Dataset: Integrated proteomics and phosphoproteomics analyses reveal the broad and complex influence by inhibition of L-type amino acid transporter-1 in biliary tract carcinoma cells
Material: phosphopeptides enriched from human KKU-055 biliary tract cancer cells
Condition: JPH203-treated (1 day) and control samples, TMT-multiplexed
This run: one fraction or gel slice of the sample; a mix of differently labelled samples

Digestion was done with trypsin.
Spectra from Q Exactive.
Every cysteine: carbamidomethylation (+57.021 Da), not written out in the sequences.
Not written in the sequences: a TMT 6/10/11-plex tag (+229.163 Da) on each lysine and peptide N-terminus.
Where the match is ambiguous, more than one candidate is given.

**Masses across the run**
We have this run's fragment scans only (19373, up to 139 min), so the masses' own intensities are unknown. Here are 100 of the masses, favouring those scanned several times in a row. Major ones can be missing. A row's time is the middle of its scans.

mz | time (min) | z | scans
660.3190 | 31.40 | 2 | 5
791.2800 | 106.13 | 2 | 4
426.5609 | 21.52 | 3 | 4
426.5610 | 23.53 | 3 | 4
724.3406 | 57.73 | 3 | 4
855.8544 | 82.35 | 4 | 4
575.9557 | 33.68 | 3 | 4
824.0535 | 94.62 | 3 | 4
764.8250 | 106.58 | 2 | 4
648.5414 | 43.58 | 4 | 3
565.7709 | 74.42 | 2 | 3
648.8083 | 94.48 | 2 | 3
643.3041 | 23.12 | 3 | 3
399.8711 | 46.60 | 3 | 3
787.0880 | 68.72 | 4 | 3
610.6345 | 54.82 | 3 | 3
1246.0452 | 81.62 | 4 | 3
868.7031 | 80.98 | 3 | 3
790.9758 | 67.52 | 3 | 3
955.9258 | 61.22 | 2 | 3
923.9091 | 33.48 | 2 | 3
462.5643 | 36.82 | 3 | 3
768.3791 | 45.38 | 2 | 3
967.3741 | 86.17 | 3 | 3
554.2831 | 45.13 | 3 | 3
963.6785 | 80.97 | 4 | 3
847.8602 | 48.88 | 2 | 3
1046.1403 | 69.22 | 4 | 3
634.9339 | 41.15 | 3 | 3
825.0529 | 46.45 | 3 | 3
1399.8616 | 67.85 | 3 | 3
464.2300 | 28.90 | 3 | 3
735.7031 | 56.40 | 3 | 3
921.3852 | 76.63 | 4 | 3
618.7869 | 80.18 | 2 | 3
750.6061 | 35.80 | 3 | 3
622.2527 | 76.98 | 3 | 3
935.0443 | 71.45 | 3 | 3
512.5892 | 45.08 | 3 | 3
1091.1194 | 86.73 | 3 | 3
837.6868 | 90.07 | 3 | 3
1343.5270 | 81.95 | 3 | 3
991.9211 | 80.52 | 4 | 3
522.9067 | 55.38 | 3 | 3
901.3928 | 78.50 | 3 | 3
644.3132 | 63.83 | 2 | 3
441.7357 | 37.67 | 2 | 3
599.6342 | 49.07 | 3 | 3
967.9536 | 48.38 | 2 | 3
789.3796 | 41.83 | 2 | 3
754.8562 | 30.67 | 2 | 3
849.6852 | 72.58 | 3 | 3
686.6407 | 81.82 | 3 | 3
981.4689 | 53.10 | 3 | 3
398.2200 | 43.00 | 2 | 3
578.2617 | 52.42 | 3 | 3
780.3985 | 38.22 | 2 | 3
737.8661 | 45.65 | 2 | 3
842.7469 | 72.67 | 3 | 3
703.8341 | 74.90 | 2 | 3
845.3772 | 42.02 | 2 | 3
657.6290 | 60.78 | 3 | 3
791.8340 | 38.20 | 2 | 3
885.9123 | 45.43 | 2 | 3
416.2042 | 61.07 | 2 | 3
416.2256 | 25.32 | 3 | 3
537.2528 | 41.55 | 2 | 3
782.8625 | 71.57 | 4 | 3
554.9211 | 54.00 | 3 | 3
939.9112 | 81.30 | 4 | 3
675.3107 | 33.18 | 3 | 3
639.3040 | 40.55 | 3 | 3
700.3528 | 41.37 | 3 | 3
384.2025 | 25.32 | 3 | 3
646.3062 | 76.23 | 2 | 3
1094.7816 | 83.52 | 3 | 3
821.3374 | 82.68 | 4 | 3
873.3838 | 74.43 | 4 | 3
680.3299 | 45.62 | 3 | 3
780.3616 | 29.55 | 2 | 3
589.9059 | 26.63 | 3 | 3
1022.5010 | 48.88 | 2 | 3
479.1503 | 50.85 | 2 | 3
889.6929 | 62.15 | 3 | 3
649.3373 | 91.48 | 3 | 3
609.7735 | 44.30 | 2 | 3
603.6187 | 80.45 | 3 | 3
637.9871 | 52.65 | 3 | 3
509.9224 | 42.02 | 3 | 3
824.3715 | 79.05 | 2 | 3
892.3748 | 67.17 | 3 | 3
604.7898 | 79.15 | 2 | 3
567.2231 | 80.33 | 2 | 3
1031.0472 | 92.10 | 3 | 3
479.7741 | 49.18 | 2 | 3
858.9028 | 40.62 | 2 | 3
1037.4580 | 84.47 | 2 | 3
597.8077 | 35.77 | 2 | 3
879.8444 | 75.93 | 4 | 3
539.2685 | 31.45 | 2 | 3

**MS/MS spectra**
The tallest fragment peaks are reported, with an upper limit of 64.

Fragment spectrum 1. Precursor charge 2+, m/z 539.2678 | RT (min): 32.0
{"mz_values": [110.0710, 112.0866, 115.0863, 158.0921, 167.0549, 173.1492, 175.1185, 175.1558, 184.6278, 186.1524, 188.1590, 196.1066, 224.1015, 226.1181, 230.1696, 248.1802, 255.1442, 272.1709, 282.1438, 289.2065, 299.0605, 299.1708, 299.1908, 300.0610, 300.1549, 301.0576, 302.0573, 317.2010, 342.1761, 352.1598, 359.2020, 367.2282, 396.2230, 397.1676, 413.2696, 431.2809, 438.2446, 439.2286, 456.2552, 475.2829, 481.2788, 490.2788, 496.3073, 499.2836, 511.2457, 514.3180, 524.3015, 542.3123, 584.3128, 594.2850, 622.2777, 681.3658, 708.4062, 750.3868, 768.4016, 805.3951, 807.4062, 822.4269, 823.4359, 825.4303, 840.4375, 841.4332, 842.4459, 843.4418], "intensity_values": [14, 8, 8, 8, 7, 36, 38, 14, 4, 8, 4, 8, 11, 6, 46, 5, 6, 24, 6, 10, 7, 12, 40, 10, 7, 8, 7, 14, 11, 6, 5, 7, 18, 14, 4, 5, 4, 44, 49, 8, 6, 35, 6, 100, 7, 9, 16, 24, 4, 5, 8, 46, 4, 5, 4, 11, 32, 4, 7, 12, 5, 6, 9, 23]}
Likeliest peptide: S[Phospho]PQPPSR - almost certain
Identified fragments: 112.0866 = Imm-R-17 | 158.0921 = y1-17 | 175.1185 = y1 | 230.1696 = whole tag | 282.1438 = int(PPS) | 342.1761 = y3-17 | 359.2020 = y3 | 397.1676 = b1 | 438.2446 = y4-18 | 439.2286 = y4-17 | 456.2552 = y4 | 490.2788 = precursor-98(2+) | 524.3015 = b3-98 | 584.3128 = y5 | 594.2850 = a3 | 622.2777 = b3 | 681.3658 = y6

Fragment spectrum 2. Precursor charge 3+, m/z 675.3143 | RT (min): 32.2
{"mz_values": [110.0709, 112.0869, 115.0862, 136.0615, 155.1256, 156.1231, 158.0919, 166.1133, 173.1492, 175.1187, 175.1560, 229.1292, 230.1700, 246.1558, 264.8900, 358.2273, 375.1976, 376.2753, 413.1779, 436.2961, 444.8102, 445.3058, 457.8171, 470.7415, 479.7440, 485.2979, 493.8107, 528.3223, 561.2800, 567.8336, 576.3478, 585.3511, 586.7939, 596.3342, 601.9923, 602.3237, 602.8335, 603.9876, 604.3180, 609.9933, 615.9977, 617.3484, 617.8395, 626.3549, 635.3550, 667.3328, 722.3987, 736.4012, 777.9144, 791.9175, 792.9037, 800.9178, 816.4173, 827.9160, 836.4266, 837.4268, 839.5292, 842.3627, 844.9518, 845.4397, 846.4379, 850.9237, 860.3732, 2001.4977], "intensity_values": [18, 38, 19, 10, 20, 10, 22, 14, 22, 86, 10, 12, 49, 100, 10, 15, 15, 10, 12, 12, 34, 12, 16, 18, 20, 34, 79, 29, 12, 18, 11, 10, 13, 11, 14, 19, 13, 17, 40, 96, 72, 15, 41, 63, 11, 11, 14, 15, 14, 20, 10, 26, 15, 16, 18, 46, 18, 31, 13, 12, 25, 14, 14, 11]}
Likeliest peptide: QRKDS[Phospho]AS[Phospho]EEEAR - almost certain
Identified fragments: 112.0869 = Imm-R-17 | 158.0919 = y1-17 | 175.1187 = y1 | 229.1292 = y2-17 | 230.1700 = whole tag | 246.1558 = y2 | 358.2273 = b1 | 375.1976 = y3 | 436.2961 = b3(2+) | 485.2979 = b4-17(2+) | 493.8107 = b4(2+) | 528.3223 = b5-98(2+) | 604.3180 = b6-17(2+)

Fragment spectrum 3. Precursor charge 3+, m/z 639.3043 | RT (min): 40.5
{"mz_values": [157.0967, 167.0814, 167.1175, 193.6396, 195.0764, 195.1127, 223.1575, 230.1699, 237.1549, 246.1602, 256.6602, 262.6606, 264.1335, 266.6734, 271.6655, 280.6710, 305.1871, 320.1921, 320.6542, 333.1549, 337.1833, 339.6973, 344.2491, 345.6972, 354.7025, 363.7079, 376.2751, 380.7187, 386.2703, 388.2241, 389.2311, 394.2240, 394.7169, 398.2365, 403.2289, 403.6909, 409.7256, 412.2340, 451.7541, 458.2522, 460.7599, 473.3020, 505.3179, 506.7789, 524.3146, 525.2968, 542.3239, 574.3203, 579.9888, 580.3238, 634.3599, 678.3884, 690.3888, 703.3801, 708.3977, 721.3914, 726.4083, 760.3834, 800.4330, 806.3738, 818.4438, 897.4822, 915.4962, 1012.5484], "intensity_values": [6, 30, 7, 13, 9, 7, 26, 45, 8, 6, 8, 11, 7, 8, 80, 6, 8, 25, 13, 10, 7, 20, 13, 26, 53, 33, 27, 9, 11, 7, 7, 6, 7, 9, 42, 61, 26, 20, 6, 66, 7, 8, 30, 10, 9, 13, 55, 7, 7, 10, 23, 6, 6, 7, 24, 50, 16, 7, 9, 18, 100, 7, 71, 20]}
Likeliest peptide: RSS[Phospho]PS[Phospho]PPPSEEK - almost certain
Identified fragments: 167.1175 = int(PP-28) | 193.6396 = b1(2+) | 195.1127 = int(PP) | 230.1699 = whole tag | 237.1549 = b2(2+) | 271.6655 = b3-98(2+) | 320.1921 = b4-98(2+) | 320.6542 = b3(2+) | 376.2751 = y1 | 386.2703 = b1 | 403.6909 = b5-98(2+) | 409.7256 = y5(2+) | 458.2522 = y6(2+) | 473.3020 = b2 | 505.3179 = y2 | 506.7789 = y7(2+) | 542.3239 = b3-98 | 634.3599 = y3 | 703.3801 = y4-18 | 721.3914 = y4 | 800.4330 = y5-18 | 806.3738 = b5-98 | 818.4438 = y5 | 897.4822 = y6-18 | 915.4962 = y6 | 1012.5484 = y7

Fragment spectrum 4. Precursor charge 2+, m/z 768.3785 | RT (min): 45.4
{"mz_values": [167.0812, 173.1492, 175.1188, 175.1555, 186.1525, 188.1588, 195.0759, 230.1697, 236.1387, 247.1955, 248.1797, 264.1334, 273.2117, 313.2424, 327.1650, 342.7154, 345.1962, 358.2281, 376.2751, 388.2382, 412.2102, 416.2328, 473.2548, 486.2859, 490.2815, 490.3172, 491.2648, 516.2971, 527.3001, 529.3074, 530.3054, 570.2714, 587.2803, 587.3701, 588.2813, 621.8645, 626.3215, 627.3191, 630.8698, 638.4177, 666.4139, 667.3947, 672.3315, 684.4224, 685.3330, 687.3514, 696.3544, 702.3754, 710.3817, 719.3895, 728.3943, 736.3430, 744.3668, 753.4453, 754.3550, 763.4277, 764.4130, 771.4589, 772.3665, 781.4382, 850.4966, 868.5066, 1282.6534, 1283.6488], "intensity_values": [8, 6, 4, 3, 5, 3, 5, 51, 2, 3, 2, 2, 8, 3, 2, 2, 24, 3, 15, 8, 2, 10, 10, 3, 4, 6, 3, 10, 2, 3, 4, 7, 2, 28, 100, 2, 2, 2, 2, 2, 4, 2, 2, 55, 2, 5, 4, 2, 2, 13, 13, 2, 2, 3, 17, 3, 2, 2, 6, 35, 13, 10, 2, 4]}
Likeliest peptide: DAGDPS[Phospho]PPNK - almost certain
Identified fragments: 230.1697 = whole tag | 345.1962 = b1 | 376.2751 = y1 | 388.2382 = a2 | 416.2328 = b2 | 473.2548 = b3 | 490.3172 = y2 | 570.2714 = b4-18 | 587.2803 = y9-18(2+) | 587.3701 = y3 | 588.2813 = b4 | 666.4139 = y4-18 | 667.3947 = y4-17 | 684.4224 = y4 | 685.3330 = b5 | 719.3895 = precursor-98(2+) | 753.4453 = y5-98 | 754.3550 = b6-98 | 850.4966 = y6-98

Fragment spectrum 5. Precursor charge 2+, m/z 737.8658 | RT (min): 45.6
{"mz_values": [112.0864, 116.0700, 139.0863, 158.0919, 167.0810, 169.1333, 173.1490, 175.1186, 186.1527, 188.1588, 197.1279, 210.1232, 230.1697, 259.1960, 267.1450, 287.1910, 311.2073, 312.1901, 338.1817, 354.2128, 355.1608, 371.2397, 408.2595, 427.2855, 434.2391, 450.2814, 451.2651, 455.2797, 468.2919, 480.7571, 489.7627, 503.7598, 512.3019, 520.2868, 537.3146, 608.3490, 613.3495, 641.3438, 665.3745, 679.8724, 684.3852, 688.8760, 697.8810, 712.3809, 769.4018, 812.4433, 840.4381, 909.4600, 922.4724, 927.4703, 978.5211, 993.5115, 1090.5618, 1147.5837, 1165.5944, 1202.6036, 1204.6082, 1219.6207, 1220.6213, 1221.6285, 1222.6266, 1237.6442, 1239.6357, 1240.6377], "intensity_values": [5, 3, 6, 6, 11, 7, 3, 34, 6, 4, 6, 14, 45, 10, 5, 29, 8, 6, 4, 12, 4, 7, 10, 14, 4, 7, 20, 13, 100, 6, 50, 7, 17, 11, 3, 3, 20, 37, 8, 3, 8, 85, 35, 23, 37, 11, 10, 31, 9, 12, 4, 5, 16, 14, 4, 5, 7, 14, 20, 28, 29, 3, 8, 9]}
Likeliest peptide: GPAGEAGAS[Phospho]PPVR - almost certain
Identified fragments: 112.0864 = Imm-R-17 | 158.0919 = y1-17 | 169.1333 = int(PV-28) | 175.1186 = y1 | 197.1279 = int(PV) | 230.1697 = whole tag | 259.1960 = a1 | 287.1910 = b1 | 354.2128 = y3-17 | 355.1608 = int(PAGE) | 371.2397 = y3 | 427.2855 = a3 | 450.2814 = y4-18 | 451.2651 = y4-17 | 455.2797 = b3 | 468.2919 = y4 | 512.3019 = b4 | 537.3146 = y5-98 | 608.3490 = y6-98 | 613.3495 = a5 | 641.3438 = b5 | 665.3745 = y7-98 | 684.3852 = a6 | 688.8760 = precursor-98(2+) | 712.3809 = b6 | 769.4018 = b7 | 812.4433 = a8 | 840.4381 = b8 | 909.4600 = b9-98 | 922.4724 = y10-98 | 993.5115 = y11-98 | 1090.5618 = y12-98

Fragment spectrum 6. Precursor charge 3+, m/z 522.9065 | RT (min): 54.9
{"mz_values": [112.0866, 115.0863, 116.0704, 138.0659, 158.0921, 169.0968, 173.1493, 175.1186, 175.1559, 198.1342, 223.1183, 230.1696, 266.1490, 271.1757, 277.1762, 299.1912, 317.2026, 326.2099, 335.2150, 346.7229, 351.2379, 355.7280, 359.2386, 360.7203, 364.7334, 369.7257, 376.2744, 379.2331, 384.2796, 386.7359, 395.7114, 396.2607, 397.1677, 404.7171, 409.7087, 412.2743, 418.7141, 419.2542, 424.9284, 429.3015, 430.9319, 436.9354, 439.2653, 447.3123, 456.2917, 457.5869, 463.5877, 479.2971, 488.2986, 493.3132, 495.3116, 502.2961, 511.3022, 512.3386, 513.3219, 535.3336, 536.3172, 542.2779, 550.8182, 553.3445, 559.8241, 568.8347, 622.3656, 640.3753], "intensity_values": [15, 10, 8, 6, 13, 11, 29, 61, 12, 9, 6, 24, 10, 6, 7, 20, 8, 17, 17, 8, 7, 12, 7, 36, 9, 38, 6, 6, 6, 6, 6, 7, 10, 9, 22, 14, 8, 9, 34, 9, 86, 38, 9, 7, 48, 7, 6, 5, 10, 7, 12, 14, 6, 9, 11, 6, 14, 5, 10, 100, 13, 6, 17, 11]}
Likeliest peptide: S[Phospho]LT[Phospho]RS[Phospho]PPAIR - highly likely
Identified fragments: 112.0866 = Imm-R-17 | 158.0921 = y1-17 | 175.1186 = y1 | 230.1696 = whole tag | 266.1490 = int(PPA) | 271.1757 = y2-17 | 277.1762 = y5(2+) | 359.2386 = y3 | 379.2331 = int(PPAI) | 397.1677 = b1 | 412.2743 = b2-98 | 439.2653 = y4-17 | 456.2917 = y4 | 536.3172 = y5-17 | 553.3445 = y5 | 622.3656 = y6-98

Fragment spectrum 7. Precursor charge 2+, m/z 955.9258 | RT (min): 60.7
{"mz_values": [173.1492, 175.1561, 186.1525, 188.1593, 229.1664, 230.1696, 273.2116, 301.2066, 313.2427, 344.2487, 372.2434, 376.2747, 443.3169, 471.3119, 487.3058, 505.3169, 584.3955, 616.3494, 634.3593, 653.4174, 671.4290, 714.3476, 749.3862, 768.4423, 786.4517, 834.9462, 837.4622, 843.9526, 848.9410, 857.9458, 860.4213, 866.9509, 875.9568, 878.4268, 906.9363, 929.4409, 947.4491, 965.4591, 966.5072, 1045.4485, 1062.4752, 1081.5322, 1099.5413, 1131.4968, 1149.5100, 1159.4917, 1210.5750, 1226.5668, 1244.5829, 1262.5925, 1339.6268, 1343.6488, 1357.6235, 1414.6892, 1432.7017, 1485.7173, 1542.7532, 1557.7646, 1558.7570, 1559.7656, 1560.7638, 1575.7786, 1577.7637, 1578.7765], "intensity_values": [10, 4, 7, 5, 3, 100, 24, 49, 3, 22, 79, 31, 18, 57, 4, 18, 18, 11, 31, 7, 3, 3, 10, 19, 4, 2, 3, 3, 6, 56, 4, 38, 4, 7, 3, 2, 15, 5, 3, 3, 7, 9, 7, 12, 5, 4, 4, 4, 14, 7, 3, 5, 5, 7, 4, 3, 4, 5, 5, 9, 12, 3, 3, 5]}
Likeliest peptide: AAVLS[Phospho]DS[Phospho]EDEEK - almost certain
Identified fragments: 230.1696 = whole tag | 273.2116 = a1 | 301.2066 = b1 | 344.2487 = a2 | 372.2434 = b2 | 376.2747 = y1 | 443.3169 = a3 | 471.3119 = b3 | 487.3058 = y2-18 | 505.3169 = y2 | 584.3955 = b4 | 616.3494 = y3-18 | 634.3593 = y3 | 653.4174 = b5-98 | 749.3862 = y4 | 768.4423 = b6-98 | 860.4213 = y5-18 | 878.4268 = y5 | 906.9363 = precursor-98(2+) | 947.4491 = y6-98 | 1062.4752 = y7-98

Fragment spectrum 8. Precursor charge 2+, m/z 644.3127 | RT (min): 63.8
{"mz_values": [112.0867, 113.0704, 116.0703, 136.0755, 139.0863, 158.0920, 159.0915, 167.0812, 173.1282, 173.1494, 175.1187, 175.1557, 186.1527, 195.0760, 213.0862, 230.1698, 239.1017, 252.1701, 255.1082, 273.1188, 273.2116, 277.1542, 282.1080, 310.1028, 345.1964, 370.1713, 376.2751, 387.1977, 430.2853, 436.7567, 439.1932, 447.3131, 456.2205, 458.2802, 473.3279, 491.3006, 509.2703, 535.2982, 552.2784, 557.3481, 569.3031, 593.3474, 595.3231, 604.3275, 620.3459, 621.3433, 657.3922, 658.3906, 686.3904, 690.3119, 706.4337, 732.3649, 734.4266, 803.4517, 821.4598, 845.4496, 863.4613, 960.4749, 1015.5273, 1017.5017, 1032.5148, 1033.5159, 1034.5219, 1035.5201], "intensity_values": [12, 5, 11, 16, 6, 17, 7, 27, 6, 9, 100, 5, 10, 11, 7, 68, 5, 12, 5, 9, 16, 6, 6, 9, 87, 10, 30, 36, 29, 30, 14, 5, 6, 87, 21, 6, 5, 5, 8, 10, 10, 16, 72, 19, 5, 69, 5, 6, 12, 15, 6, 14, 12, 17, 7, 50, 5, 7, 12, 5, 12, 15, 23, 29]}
Likeliest peptide: DIYLS[Phospho]PDR - almost certain
Identified fragments: 112.0867 = Imm-R-17 | 136.0755 = Imm-Y | 158.0920 = y1-17 | 175.1187 = y1 | 213.0862 = int(PD) | 230.1698 = whole tag | 273.1188 = y2-17 | 277.1542 = int(IY) | 345.1964 = b1 | 370.1713 = y3-17 | 387.1977 = y3 | 430.2853 = a2 | 456.2205 = y4-98 | 458.2802 = b2 | 569.3031 = y5-98 | 593.3474 = a3 | 595.3231 = precursor-98(2+) | 621.3433 = b3 | 706.4337 = a4 | 732.3649 = y6-98 | 734.4266 = b4 | 803.4517 = b5-98 | 845.4496 = y7-98 | 1015.5273 = b7-98

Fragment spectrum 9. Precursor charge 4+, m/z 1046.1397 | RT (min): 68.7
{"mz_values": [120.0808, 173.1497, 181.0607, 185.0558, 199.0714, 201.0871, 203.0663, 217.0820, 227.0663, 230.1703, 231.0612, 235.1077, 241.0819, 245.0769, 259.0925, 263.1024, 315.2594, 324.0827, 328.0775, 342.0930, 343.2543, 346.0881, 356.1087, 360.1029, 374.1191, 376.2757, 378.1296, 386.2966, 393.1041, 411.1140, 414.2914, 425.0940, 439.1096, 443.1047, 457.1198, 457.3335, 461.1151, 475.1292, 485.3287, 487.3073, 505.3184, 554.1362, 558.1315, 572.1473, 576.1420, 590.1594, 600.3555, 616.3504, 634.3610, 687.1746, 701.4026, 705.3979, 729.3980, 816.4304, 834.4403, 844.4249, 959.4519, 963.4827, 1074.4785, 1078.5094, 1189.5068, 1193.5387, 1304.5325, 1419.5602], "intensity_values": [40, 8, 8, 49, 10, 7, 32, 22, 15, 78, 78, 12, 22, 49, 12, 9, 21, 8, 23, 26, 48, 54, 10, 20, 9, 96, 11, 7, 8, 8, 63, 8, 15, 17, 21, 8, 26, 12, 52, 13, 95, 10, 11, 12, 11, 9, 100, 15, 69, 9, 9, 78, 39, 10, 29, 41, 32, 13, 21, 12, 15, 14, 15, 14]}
Likeliest peptide: LAADEDDDDDDEEDDDEDDDDDDFDDEEAEEK - almost certain
Identified fragments: 120.0808 = Imm-F | 201.0871 = int(EA) | 203.0663 = int(DD-28) | 217.0820 = int(DE-28) | 227.0663 = int(DE-18) | 230.1703 = whole tag | 231.0612 = int(DD) | 235.1077 = int(DF-28) | 241.0819 = int(EE-18) | 245.0769 = int(DE) | 259.0925 = int(EE) | 263.1024 = int(DF) | 315.2594 = a1 | 342.0930 = int(DED-18) | 343.2543 = b1 | 346.0881 = int(DDD) | 356.1087 = int(DEE-18) | 360.1029 = int(DED) | 374.1191 = int(DEE) | 376.2757 = y1 | 378.1296 = int(DDF) | 386.2966 = a2 | 414.2914 = b2 | 457.3335 = a3 | 461.1151 = int(DDDD) | 475.1292 = int(DEDD) | 485.3287 = b3 | 487.3073 = y2-18 | 505.3184 = y2 | 600.3555 = b4 | 616.3504 = y3-18 | 634.3610 = y3 | 701.4026 = a5 | 705.3979 = y4 | 729.3980 = b5 | 816.4304 = y5-18 | 834.4403 = y5 | 844.4249 = b6 | 959.4519 = b7 | 963.4827 = y6 | 1074.4785 = b8 | 1078.5094 = y7 | 1189.5068 = b9 | 1193.5387 = y8 | 1304.5325 = b10 | 1419.5602 = b11

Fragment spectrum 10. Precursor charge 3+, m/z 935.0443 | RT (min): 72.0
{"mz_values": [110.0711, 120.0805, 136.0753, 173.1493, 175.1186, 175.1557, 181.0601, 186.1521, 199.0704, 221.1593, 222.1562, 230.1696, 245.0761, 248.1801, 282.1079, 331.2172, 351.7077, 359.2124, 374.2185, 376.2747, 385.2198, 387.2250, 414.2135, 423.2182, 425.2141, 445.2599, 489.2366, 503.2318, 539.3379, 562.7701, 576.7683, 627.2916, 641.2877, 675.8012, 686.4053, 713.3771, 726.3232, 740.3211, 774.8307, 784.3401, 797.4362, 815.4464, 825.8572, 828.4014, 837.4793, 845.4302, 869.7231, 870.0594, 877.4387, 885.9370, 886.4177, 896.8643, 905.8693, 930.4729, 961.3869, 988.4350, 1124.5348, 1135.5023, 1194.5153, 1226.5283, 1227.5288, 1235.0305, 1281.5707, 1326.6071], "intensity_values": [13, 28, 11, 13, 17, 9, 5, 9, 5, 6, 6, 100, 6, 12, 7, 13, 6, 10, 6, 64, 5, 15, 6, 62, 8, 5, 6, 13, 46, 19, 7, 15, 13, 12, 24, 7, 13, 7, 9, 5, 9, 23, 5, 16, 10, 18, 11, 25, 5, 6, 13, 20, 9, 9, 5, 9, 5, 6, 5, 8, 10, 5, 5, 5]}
Likeliest peptide: TNREDCFES[Phospho]ES[Phospho]EDEFYK - almost certain
Identified fragments: 120.0805 = Imm-F | 136.0753 = Imm-Y | 230.1696 = whole tag | 245.0761 = int(ED) | 331.2172 = b1 | 376.2747 = y1 | 414.2135 = b5-18(2+) | 423.2182 = b5(2+) | 445.2599 = b2 | 503.2318 = b6(2+) | 539.3379 = y2 | 576.7683 = b7(2+) | 641.2877 = b8(2+) | 675.8012 = b9-98(2+) | 686.4053 = y3 | 713.3771 = b4-17 | 740.3211 = b10-98(2+) | 797.4362 = y4-18 | 815.4464 = y4 | 828.4014 = b5-17 | 845.4302 = b5 | 930.4729 = y5 | 988.4350 = b6-17 | 1135.5023 = b7-17 | 1281.5707 = b8

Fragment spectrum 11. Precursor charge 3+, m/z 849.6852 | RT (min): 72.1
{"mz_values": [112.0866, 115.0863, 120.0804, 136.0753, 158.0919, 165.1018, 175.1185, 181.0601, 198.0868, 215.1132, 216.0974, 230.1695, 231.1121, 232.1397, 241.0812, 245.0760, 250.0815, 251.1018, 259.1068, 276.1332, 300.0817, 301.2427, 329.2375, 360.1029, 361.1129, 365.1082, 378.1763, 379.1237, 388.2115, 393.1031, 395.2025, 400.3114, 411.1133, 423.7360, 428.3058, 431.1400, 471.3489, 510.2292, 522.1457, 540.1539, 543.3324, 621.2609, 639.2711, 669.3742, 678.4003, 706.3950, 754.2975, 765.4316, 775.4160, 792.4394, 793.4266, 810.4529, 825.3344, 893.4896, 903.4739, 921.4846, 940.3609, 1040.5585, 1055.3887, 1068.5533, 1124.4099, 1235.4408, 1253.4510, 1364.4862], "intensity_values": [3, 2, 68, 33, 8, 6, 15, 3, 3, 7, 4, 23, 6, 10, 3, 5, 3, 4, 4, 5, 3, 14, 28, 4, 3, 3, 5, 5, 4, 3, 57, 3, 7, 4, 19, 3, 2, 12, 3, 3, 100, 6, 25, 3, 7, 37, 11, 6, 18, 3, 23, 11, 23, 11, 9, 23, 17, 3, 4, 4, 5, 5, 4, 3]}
Likeliest peptide: VVDYSQFQES[Phospho]DDADEDYGR - almost certain
Identified fragments: 112.0866 = Imm-R-17 | 120.0804 = Imm-F | 136.0753 = Imm-Y | 158.0919 = y1-17 | 175.1185 = y1 | 198.0868 = int(SQ-18) | 215.1132 = y2-17 | 216.0974 = int(SQ) | 230.1695 = whole tag | 232.1397 = y2 | 245.0760 = int(DE) | 251.1018 = int(YS) | 276.1332 = int(QF) | 301.2427 = a1 | 329.2375 = b1 | 360.1029 = int(DED) | 378.1763 = y3-17 | 395.2025 = y3 | 400.3114 = a2 | 428.3058 = b2 | 431.1400 = int(DADE) | 510.2292 = y4 | 543.3324 = b3 | 621.2609 = y5-18 | 639.2711 = y5 | 678.4003 = a4 | 706.3950 = b4 | 754.2975 = y6 | 765.4316 = a5 | 775.4160 = b5-18 | 793.4266 = b5 | 825.3344 = y7 | 893.4896 = a6 | 903.4739 = b6-18 | 921.4846 = b6 | 940.3609 = y8 | 1040.5585 = a7 | 1055.3887 = y9 | 1068.5533 = b7 | 1124.4099 = y10-98 | 1253.4510 = y11-98

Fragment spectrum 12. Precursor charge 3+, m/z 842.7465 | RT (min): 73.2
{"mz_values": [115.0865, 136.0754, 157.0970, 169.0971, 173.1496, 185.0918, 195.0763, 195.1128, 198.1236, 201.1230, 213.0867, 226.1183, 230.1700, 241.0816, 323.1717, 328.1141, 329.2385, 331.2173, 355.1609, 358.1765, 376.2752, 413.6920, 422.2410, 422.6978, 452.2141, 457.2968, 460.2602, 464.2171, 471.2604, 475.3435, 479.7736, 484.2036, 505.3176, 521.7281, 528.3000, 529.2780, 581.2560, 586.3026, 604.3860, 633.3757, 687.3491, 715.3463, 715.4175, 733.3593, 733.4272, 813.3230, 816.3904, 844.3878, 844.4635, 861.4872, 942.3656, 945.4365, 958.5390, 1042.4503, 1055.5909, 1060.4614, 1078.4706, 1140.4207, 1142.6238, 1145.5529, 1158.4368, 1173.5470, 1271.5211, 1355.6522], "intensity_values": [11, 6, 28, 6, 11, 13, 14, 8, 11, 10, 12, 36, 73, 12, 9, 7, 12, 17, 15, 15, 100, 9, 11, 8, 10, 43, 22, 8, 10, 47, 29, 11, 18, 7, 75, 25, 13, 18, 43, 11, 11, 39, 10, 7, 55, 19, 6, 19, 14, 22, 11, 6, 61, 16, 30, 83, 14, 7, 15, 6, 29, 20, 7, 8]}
Likeliest peptide: TES[Phospho]GEETDLISPPQEEVK - almost certain
Identified fragments: 157.0970 = int(SP-28) | 185.0918 = int(SP) | 195.1128 = int(PP) | 198.1236 = int(PQ-28) | 201.1230 = int(IS) | 226.1183 = int(PQ) | 230.1700 = whole tag | 323.1717 = int(PPQ) | 331.2173 = b1 | 355.1609 = int(PQE) | 376.2752 = y1 | 422.2410 = y5-18(2+) | 452.2141 = int(PPQE) | 460.2602 = b2 | 471.2604 = y6-17(2+) | 475.3435 = y2 | 479.7736 = y6(2+) | 484.2036 = int(PQEE) | 528.3000 = y7(2+) | 529.2780 = b3-98 | 581.2560 = int(PPQEE) | 586.3026 = b4-98 | 604.3860 = y3 | 715.3463 = b5-98 | 715.4175 = y4-18 | 733.4272 = y4 | 813.3230 = b5 | 844.3878 = b6-98 | 844.4635 = y5-17 | 861.4872 = y5 | 942.3656 = b6 | 945.4365 = b7-98 | 958.5390 = y6 | 1055.5909 = y7 | 1060.4614 = b8-98 | 1140.4207 = b8-18 | 1142.6238 = y8 | 1158.4368 = b8 | 1173.5470 = b9-98 | 1271.5211 = b9

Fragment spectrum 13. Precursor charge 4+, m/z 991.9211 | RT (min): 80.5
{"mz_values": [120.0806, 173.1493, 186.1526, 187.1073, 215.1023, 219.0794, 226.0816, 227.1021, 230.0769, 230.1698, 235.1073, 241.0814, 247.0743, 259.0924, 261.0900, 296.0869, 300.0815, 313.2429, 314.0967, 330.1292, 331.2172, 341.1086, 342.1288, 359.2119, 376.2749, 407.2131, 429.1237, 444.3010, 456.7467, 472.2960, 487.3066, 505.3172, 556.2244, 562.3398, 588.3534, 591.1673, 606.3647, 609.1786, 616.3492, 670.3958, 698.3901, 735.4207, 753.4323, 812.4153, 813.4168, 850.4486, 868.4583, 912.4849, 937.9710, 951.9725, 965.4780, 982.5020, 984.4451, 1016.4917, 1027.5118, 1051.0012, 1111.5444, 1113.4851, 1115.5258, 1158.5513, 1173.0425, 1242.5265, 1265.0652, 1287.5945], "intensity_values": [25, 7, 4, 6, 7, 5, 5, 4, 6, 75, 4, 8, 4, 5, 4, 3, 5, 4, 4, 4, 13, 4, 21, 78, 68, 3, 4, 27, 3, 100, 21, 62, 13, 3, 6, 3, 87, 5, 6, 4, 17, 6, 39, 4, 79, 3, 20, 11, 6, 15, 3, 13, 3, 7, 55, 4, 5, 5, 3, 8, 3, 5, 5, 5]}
Likeliest peptide: EIPEDVDMEEEKES[Phospho]EDS[Phospho]DEENDFTEK - almost certain
Identified fragments: 120.0806 = Imm-F | 187.1073 = int(DV-28) | 215.1023 = int(DV) | 219.0794 = int(DM-28) | 227.1021 = int(PE) | 230.0769 = int(ND) | 230.1698 = whole tag | 241.0814 = int(EE-18) | 247.0743 = int(DM) | 259.0924 = int(EE) | 261.0900 = int(ME) | 330.1292 = int(DVD) | 331.2172 = a1 | 342.1288 = int(PED) | 359.2119 = b1 | 376.2749 = y1 | 444.3010 = a2 | 472.2960 = b2 | 487.3066 = y2-18 | 505.3172 = y2 | 556.2244 = int(PEDVD) | 588.3534 = y3-18 | 606.3647 = y3 | 616.3492 = int(EEK) | 670.3958 = a4 | 698.3901 = b4 | 735.4207 = y4-18 | 753.4323 = y4 | 813.4168 = b5 | 850.4486 = y5-18 | 868.4583 = y5 | 912.4849 = b6 | 951.9725 = b12(2+) | 965.4780 = y6-17 | 982.5020 = y6 | 1016.4917 = b13(2+) | 1027.5118 = b7 | 1051.0012 = b14-98(2+) | 1111.5444 = y7 | 1115.5258 = b15-98(2+) | 1158.5513 = b8 | 1173.0425 = b16-98(2+) | 1287.5945 = b9

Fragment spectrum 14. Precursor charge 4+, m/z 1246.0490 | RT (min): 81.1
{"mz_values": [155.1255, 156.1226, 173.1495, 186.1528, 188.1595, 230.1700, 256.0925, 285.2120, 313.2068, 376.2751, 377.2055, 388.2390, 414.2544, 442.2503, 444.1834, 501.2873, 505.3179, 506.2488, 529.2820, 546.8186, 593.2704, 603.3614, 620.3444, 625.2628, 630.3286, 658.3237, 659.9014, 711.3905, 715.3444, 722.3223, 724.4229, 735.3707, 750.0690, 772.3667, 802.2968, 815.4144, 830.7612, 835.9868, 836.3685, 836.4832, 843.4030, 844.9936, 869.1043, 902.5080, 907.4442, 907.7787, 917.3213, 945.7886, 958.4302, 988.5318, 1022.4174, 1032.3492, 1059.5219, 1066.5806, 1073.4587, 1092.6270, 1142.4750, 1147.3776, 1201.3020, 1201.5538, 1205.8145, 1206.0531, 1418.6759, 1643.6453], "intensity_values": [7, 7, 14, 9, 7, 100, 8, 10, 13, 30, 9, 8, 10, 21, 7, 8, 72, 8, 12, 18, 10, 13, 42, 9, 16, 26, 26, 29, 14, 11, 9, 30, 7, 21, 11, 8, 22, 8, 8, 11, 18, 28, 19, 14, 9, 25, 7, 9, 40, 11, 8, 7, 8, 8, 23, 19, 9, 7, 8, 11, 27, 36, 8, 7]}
Likeliest peptide: M[Oxidation]ESEGGADDS[Phospho]AEEGDLLDDDDNEDRGDDQLELIKDDEK - almost certain
Identified fragments: 230.1700 = whole tag | 376.2751 = y1 | 377.2055 = b1 | 442.2503 = b2-64 | 444.1834 = int(DRGD) | 505.3179 = y2 | 506.2488 = b2 | 529.2820 = b3-64 | 546.8186 = y5(2+) | 603.3614 = y6(2+) | 620.3444 = y3 | 658.3237 = b4-64 | 659.9014 = y7(2+) | 711.3905 = y14(3+) | 715.3444 = b5-64 | 722.3223 = b4 | 724.4229 = y8(2+) | 735.3707 = y4 | 772.3667 = b6-64 | 830.7612 = y17(3+) | 835.9868 = y10-18(2+) | 836.3685 = b6 | 836.4832 = y10-17(2+) | 843.4030 = b7-64 | 844.9936 = y10(2+) | 869.1043 = y18(3+) | 902.5080 = y11(2+) | 907.4442 = y19(3+) | 907.7787 = y19(3+) isotope | 945.7886 = y20(3+) | 958.4302 = b8-64 | 988.5318 = y13(2+) | 1059.5219 = y23(3+) | 1066.5806 = y14(2+) | 1073.4587 = b9-64 | 1092.6270 = y5

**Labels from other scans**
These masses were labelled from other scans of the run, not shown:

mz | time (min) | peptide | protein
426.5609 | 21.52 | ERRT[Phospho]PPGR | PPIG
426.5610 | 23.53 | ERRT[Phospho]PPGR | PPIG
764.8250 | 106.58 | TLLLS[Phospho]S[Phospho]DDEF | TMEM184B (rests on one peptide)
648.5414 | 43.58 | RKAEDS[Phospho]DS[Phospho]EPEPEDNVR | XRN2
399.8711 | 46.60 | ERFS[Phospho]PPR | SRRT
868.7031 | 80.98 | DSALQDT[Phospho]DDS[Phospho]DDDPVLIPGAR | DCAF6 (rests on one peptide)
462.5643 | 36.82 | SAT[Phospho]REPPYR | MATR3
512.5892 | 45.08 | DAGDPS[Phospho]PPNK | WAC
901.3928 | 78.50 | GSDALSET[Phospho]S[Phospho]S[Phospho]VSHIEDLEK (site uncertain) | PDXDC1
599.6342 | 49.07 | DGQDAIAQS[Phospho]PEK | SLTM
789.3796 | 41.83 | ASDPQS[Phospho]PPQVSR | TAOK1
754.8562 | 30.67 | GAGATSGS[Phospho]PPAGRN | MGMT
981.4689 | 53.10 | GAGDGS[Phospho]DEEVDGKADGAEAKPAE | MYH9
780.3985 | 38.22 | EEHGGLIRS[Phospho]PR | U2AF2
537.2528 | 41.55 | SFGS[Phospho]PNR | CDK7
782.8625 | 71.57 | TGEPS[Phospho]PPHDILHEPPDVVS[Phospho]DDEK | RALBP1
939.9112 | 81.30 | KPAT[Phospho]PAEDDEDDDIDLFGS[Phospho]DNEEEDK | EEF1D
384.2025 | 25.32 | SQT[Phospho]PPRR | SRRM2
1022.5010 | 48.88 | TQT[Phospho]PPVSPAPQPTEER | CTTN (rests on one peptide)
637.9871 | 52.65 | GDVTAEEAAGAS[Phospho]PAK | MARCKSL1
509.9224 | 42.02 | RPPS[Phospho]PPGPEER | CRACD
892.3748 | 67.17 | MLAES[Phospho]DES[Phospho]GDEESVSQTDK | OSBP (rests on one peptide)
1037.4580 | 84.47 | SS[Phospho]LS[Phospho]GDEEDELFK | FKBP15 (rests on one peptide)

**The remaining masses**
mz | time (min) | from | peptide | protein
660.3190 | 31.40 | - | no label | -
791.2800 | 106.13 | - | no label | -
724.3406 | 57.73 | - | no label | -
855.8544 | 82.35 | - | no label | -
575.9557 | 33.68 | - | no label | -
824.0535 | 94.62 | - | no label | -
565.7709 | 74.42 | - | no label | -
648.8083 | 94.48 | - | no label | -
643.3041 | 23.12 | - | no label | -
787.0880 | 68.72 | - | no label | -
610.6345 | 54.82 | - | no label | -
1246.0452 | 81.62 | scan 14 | M[Oxidation]ESEGGADDS[Phospho]AEEGDLLDDDDNEDRGDDQLELIKDDEK | HNRNPC
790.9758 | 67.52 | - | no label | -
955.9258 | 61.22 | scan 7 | AAVLS[Phospho]DS[Phospho]EDEEK | IWS1
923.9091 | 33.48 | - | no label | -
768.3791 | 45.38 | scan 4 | DAGDPS[Phospho]PPNK | WAC
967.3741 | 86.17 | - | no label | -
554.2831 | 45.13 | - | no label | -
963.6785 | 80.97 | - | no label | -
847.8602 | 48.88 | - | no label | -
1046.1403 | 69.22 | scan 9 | LAADEDDDDDDEEDDDEDDDDDDFDDEEAEEK | NPM1
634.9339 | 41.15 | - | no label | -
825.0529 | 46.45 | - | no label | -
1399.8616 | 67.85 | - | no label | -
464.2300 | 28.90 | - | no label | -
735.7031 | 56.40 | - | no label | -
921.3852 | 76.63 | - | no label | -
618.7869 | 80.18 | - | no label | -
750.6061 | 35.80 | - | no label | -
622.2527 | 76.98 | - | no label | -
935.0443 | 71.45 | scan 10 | TNREDCFES[Phospho]ES[Phospho]EDEFYK | GPRASP2
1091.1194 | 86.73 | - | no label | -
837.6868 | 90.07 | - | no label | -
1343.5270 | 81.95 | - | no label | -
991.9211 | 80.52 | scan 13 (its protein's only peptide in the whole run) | EIPEDVDMEEEKES[Phospho]EDS[Phospho]DEENDFTEK | WDR75 (rests on one peptide)
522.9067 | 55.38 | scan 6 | S[Phospho]LT[Phospho]RS[Phospho]PPAIR | SRRM2
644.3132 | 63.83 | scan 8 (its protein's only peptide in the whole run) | DIYLS[Phospho]PDR | ZRSR2 (rests on one peptide)
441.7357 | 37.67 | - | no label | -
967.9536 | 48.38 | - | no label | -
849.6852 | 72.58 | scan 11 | VVDYSQFQES[Phospho]DDADEDYGR | NUCKS1
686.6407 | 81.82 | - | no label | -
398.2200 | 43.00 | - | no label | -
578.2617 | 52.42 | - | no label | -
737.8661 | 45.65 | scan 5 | GPAGEAGAS[Phospho]PPVR | SNTB2
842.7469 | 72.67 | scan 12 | TES[Phospho]GEETDLISPPQEEVK | TGOLN2
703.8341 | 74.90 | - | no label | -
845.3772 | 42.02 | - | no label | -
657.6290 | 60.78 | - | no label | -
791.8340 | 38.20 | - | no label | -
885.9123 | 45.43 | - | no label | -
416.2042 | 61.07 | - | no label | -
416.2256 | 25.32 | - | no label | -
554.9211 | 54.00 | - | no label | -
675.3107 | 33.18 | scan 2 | QRKDS[Phospho]AS[Phospho]EEEAR | LYAR
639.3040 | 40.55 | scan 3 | RSS[Phospho]PS[Phospho]PPPSEEK | SNX11
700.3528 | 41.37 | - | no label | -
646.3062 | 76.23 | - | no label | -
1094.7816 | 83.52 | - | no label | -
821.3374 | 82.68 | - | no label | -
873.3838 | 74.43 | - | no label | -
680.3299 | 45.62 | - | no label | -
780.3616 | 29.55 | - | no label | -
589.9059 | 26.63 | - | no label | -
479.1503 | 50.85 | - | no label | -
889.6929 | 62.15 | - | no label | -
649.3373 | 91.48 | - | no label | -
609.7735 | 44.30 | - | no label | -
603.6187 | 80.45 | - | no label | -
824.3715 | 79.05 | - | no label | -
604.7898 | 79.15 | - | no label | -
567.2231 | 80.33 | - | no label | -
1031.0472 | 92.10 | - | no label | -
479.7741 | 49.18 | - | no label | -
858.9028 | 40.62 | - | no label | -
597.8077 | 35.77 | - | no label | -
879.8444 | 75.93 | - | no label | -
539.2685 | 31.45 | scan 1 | S[Phospho]PQPPSR | ZC3H18

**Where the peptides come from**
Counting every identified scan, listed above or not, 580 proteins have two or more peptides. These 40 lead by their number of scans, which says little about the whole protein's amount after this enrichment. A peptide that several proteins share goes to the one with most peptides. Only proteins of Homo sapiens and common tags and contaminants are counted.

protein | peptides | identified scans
Serine/arginine repetitive matrix protein 2 (SRRM2, Q9UQ35) | 81 | 291
Serine/arginine repetitive matrix protein 1 (SRRM1, Q8IYB3) | 35 | 193
Heterogeneous nuclear ribonucleoprotein U (HNRNPU, Q00839) | 4 | 155
RNA-binding motif protein, X chromosome (RBMX, P38159) | 17 | 140
Nucleolin (NCL, P19338) | 6 | 87
Heat shock protein HSP 90-beta (HSP90AB1, P08238) | 7 | 71
Cofilin-1 (CFL1, P23528) | 2 | 67
Bcl-2-associated transcription factor 1 (BCLAF1, Q9NYF8) | 13 | 58
Nuclear ubiquitous casein and cyclin-dependent kinase substrate 1 (NUCKS1, Q9H1E3) | 12 | 55
Heat shock protein HSP 90-alpha (HSP90AA1, P07900) | 10 | 53
17S U2 SnRNP complex component HTATSF1 (HTATSF1, O43719) | 11 | 47
DNA replication licensing factor MCM3 (MCM3, P25205) | 5 | 45
Microtubule-associated protein 1B (MAP1B, P46821) | 12 | 34
Ubiquitin-like modifier-activating enzyme 1 (UBA1, P22314) | 2 | 34
Zinc finger CCCH domain-containing protein 13 (ZC3H13, Q5T200) | 16 | 33
Protein IWS1 homolog (IWS1, Q96ST2) | 12 | 32
Nucleophosmin (NPM1, P06748) | 11 | 32
BUD13 homolog (BUD13, Q9BRD0) | 15 | 31
Neuroblast differentiation-associated protein AHNAK (AHNAK, Q09666) | 11 | 31
Prostaglandin E synthase 3 (PTGES3, Q15185) | 3 | 30
Very-long-chain (3R)-3-hydroxyacyl-CoA dehydratase 3 (HACD3, Q9P035) | 2 | 30
Transformer-2 protein homolog beta (TRA2B, P62995) | 9 | 27
Splicing factor U2AF 65 kDa subunit (U2AF2, P26368) | 2 | 27
DNA replication licensing factor MCM2 (MCM2, P49736) | 6 | 24
Thyroid hormone receptor-associated protein 3 (THRAP3, Q9Y2W1) | 8 | 23
RNA-binding protein 15 (RBM15, Q96T37) | 7 | 23
Zinc finger CCCH domain-containing protein 18 (ZC3H18, Q86VM9) | 7 | 22
Lamina-associated polypeptide 2, isoforms beta/gamma (TMPO, P42167) | 6 | 22
Eukaryotic translation initiation factor 5B (EIF5B, O60841) | 4 | 22
Eukaryotic translation initiation factor 4B (EIF4B, P23588) | 6 | 21
182 kDa tankyrase-1-binding protein (TNKS1BP1, Q9C0C2) | 13 | 20
Coiled-coil domain-containing protein 86 (CCDC86, Q9H6F5) | 7 | 19
Nuclear receptor coactivator 5 (NCOA5, Q9HCD5) | 7 | 19
Regulation of nuclear pre-mRNA domain-containing protein 2 (RPRD2, Q5VT52) | 6 | 19
Calnexin (CANX, P27824) | 4 | 19
Keratin, type II cytoskeletal 8 (KRT8, P05787) | 3 | 19
Nucleosome assembly protein 1-like 4 (NAP1L4, Q99733) | 2 | 19
RNA-binding protein 12B (RBM12B, Q8IXT5) | 10 | 18
Proliferation marker protein Ki-67 (MKI67, P46013) | 9 | 18
PC4 and SFRS1-interacting protein (PSIP1, O75475) | 6 | 18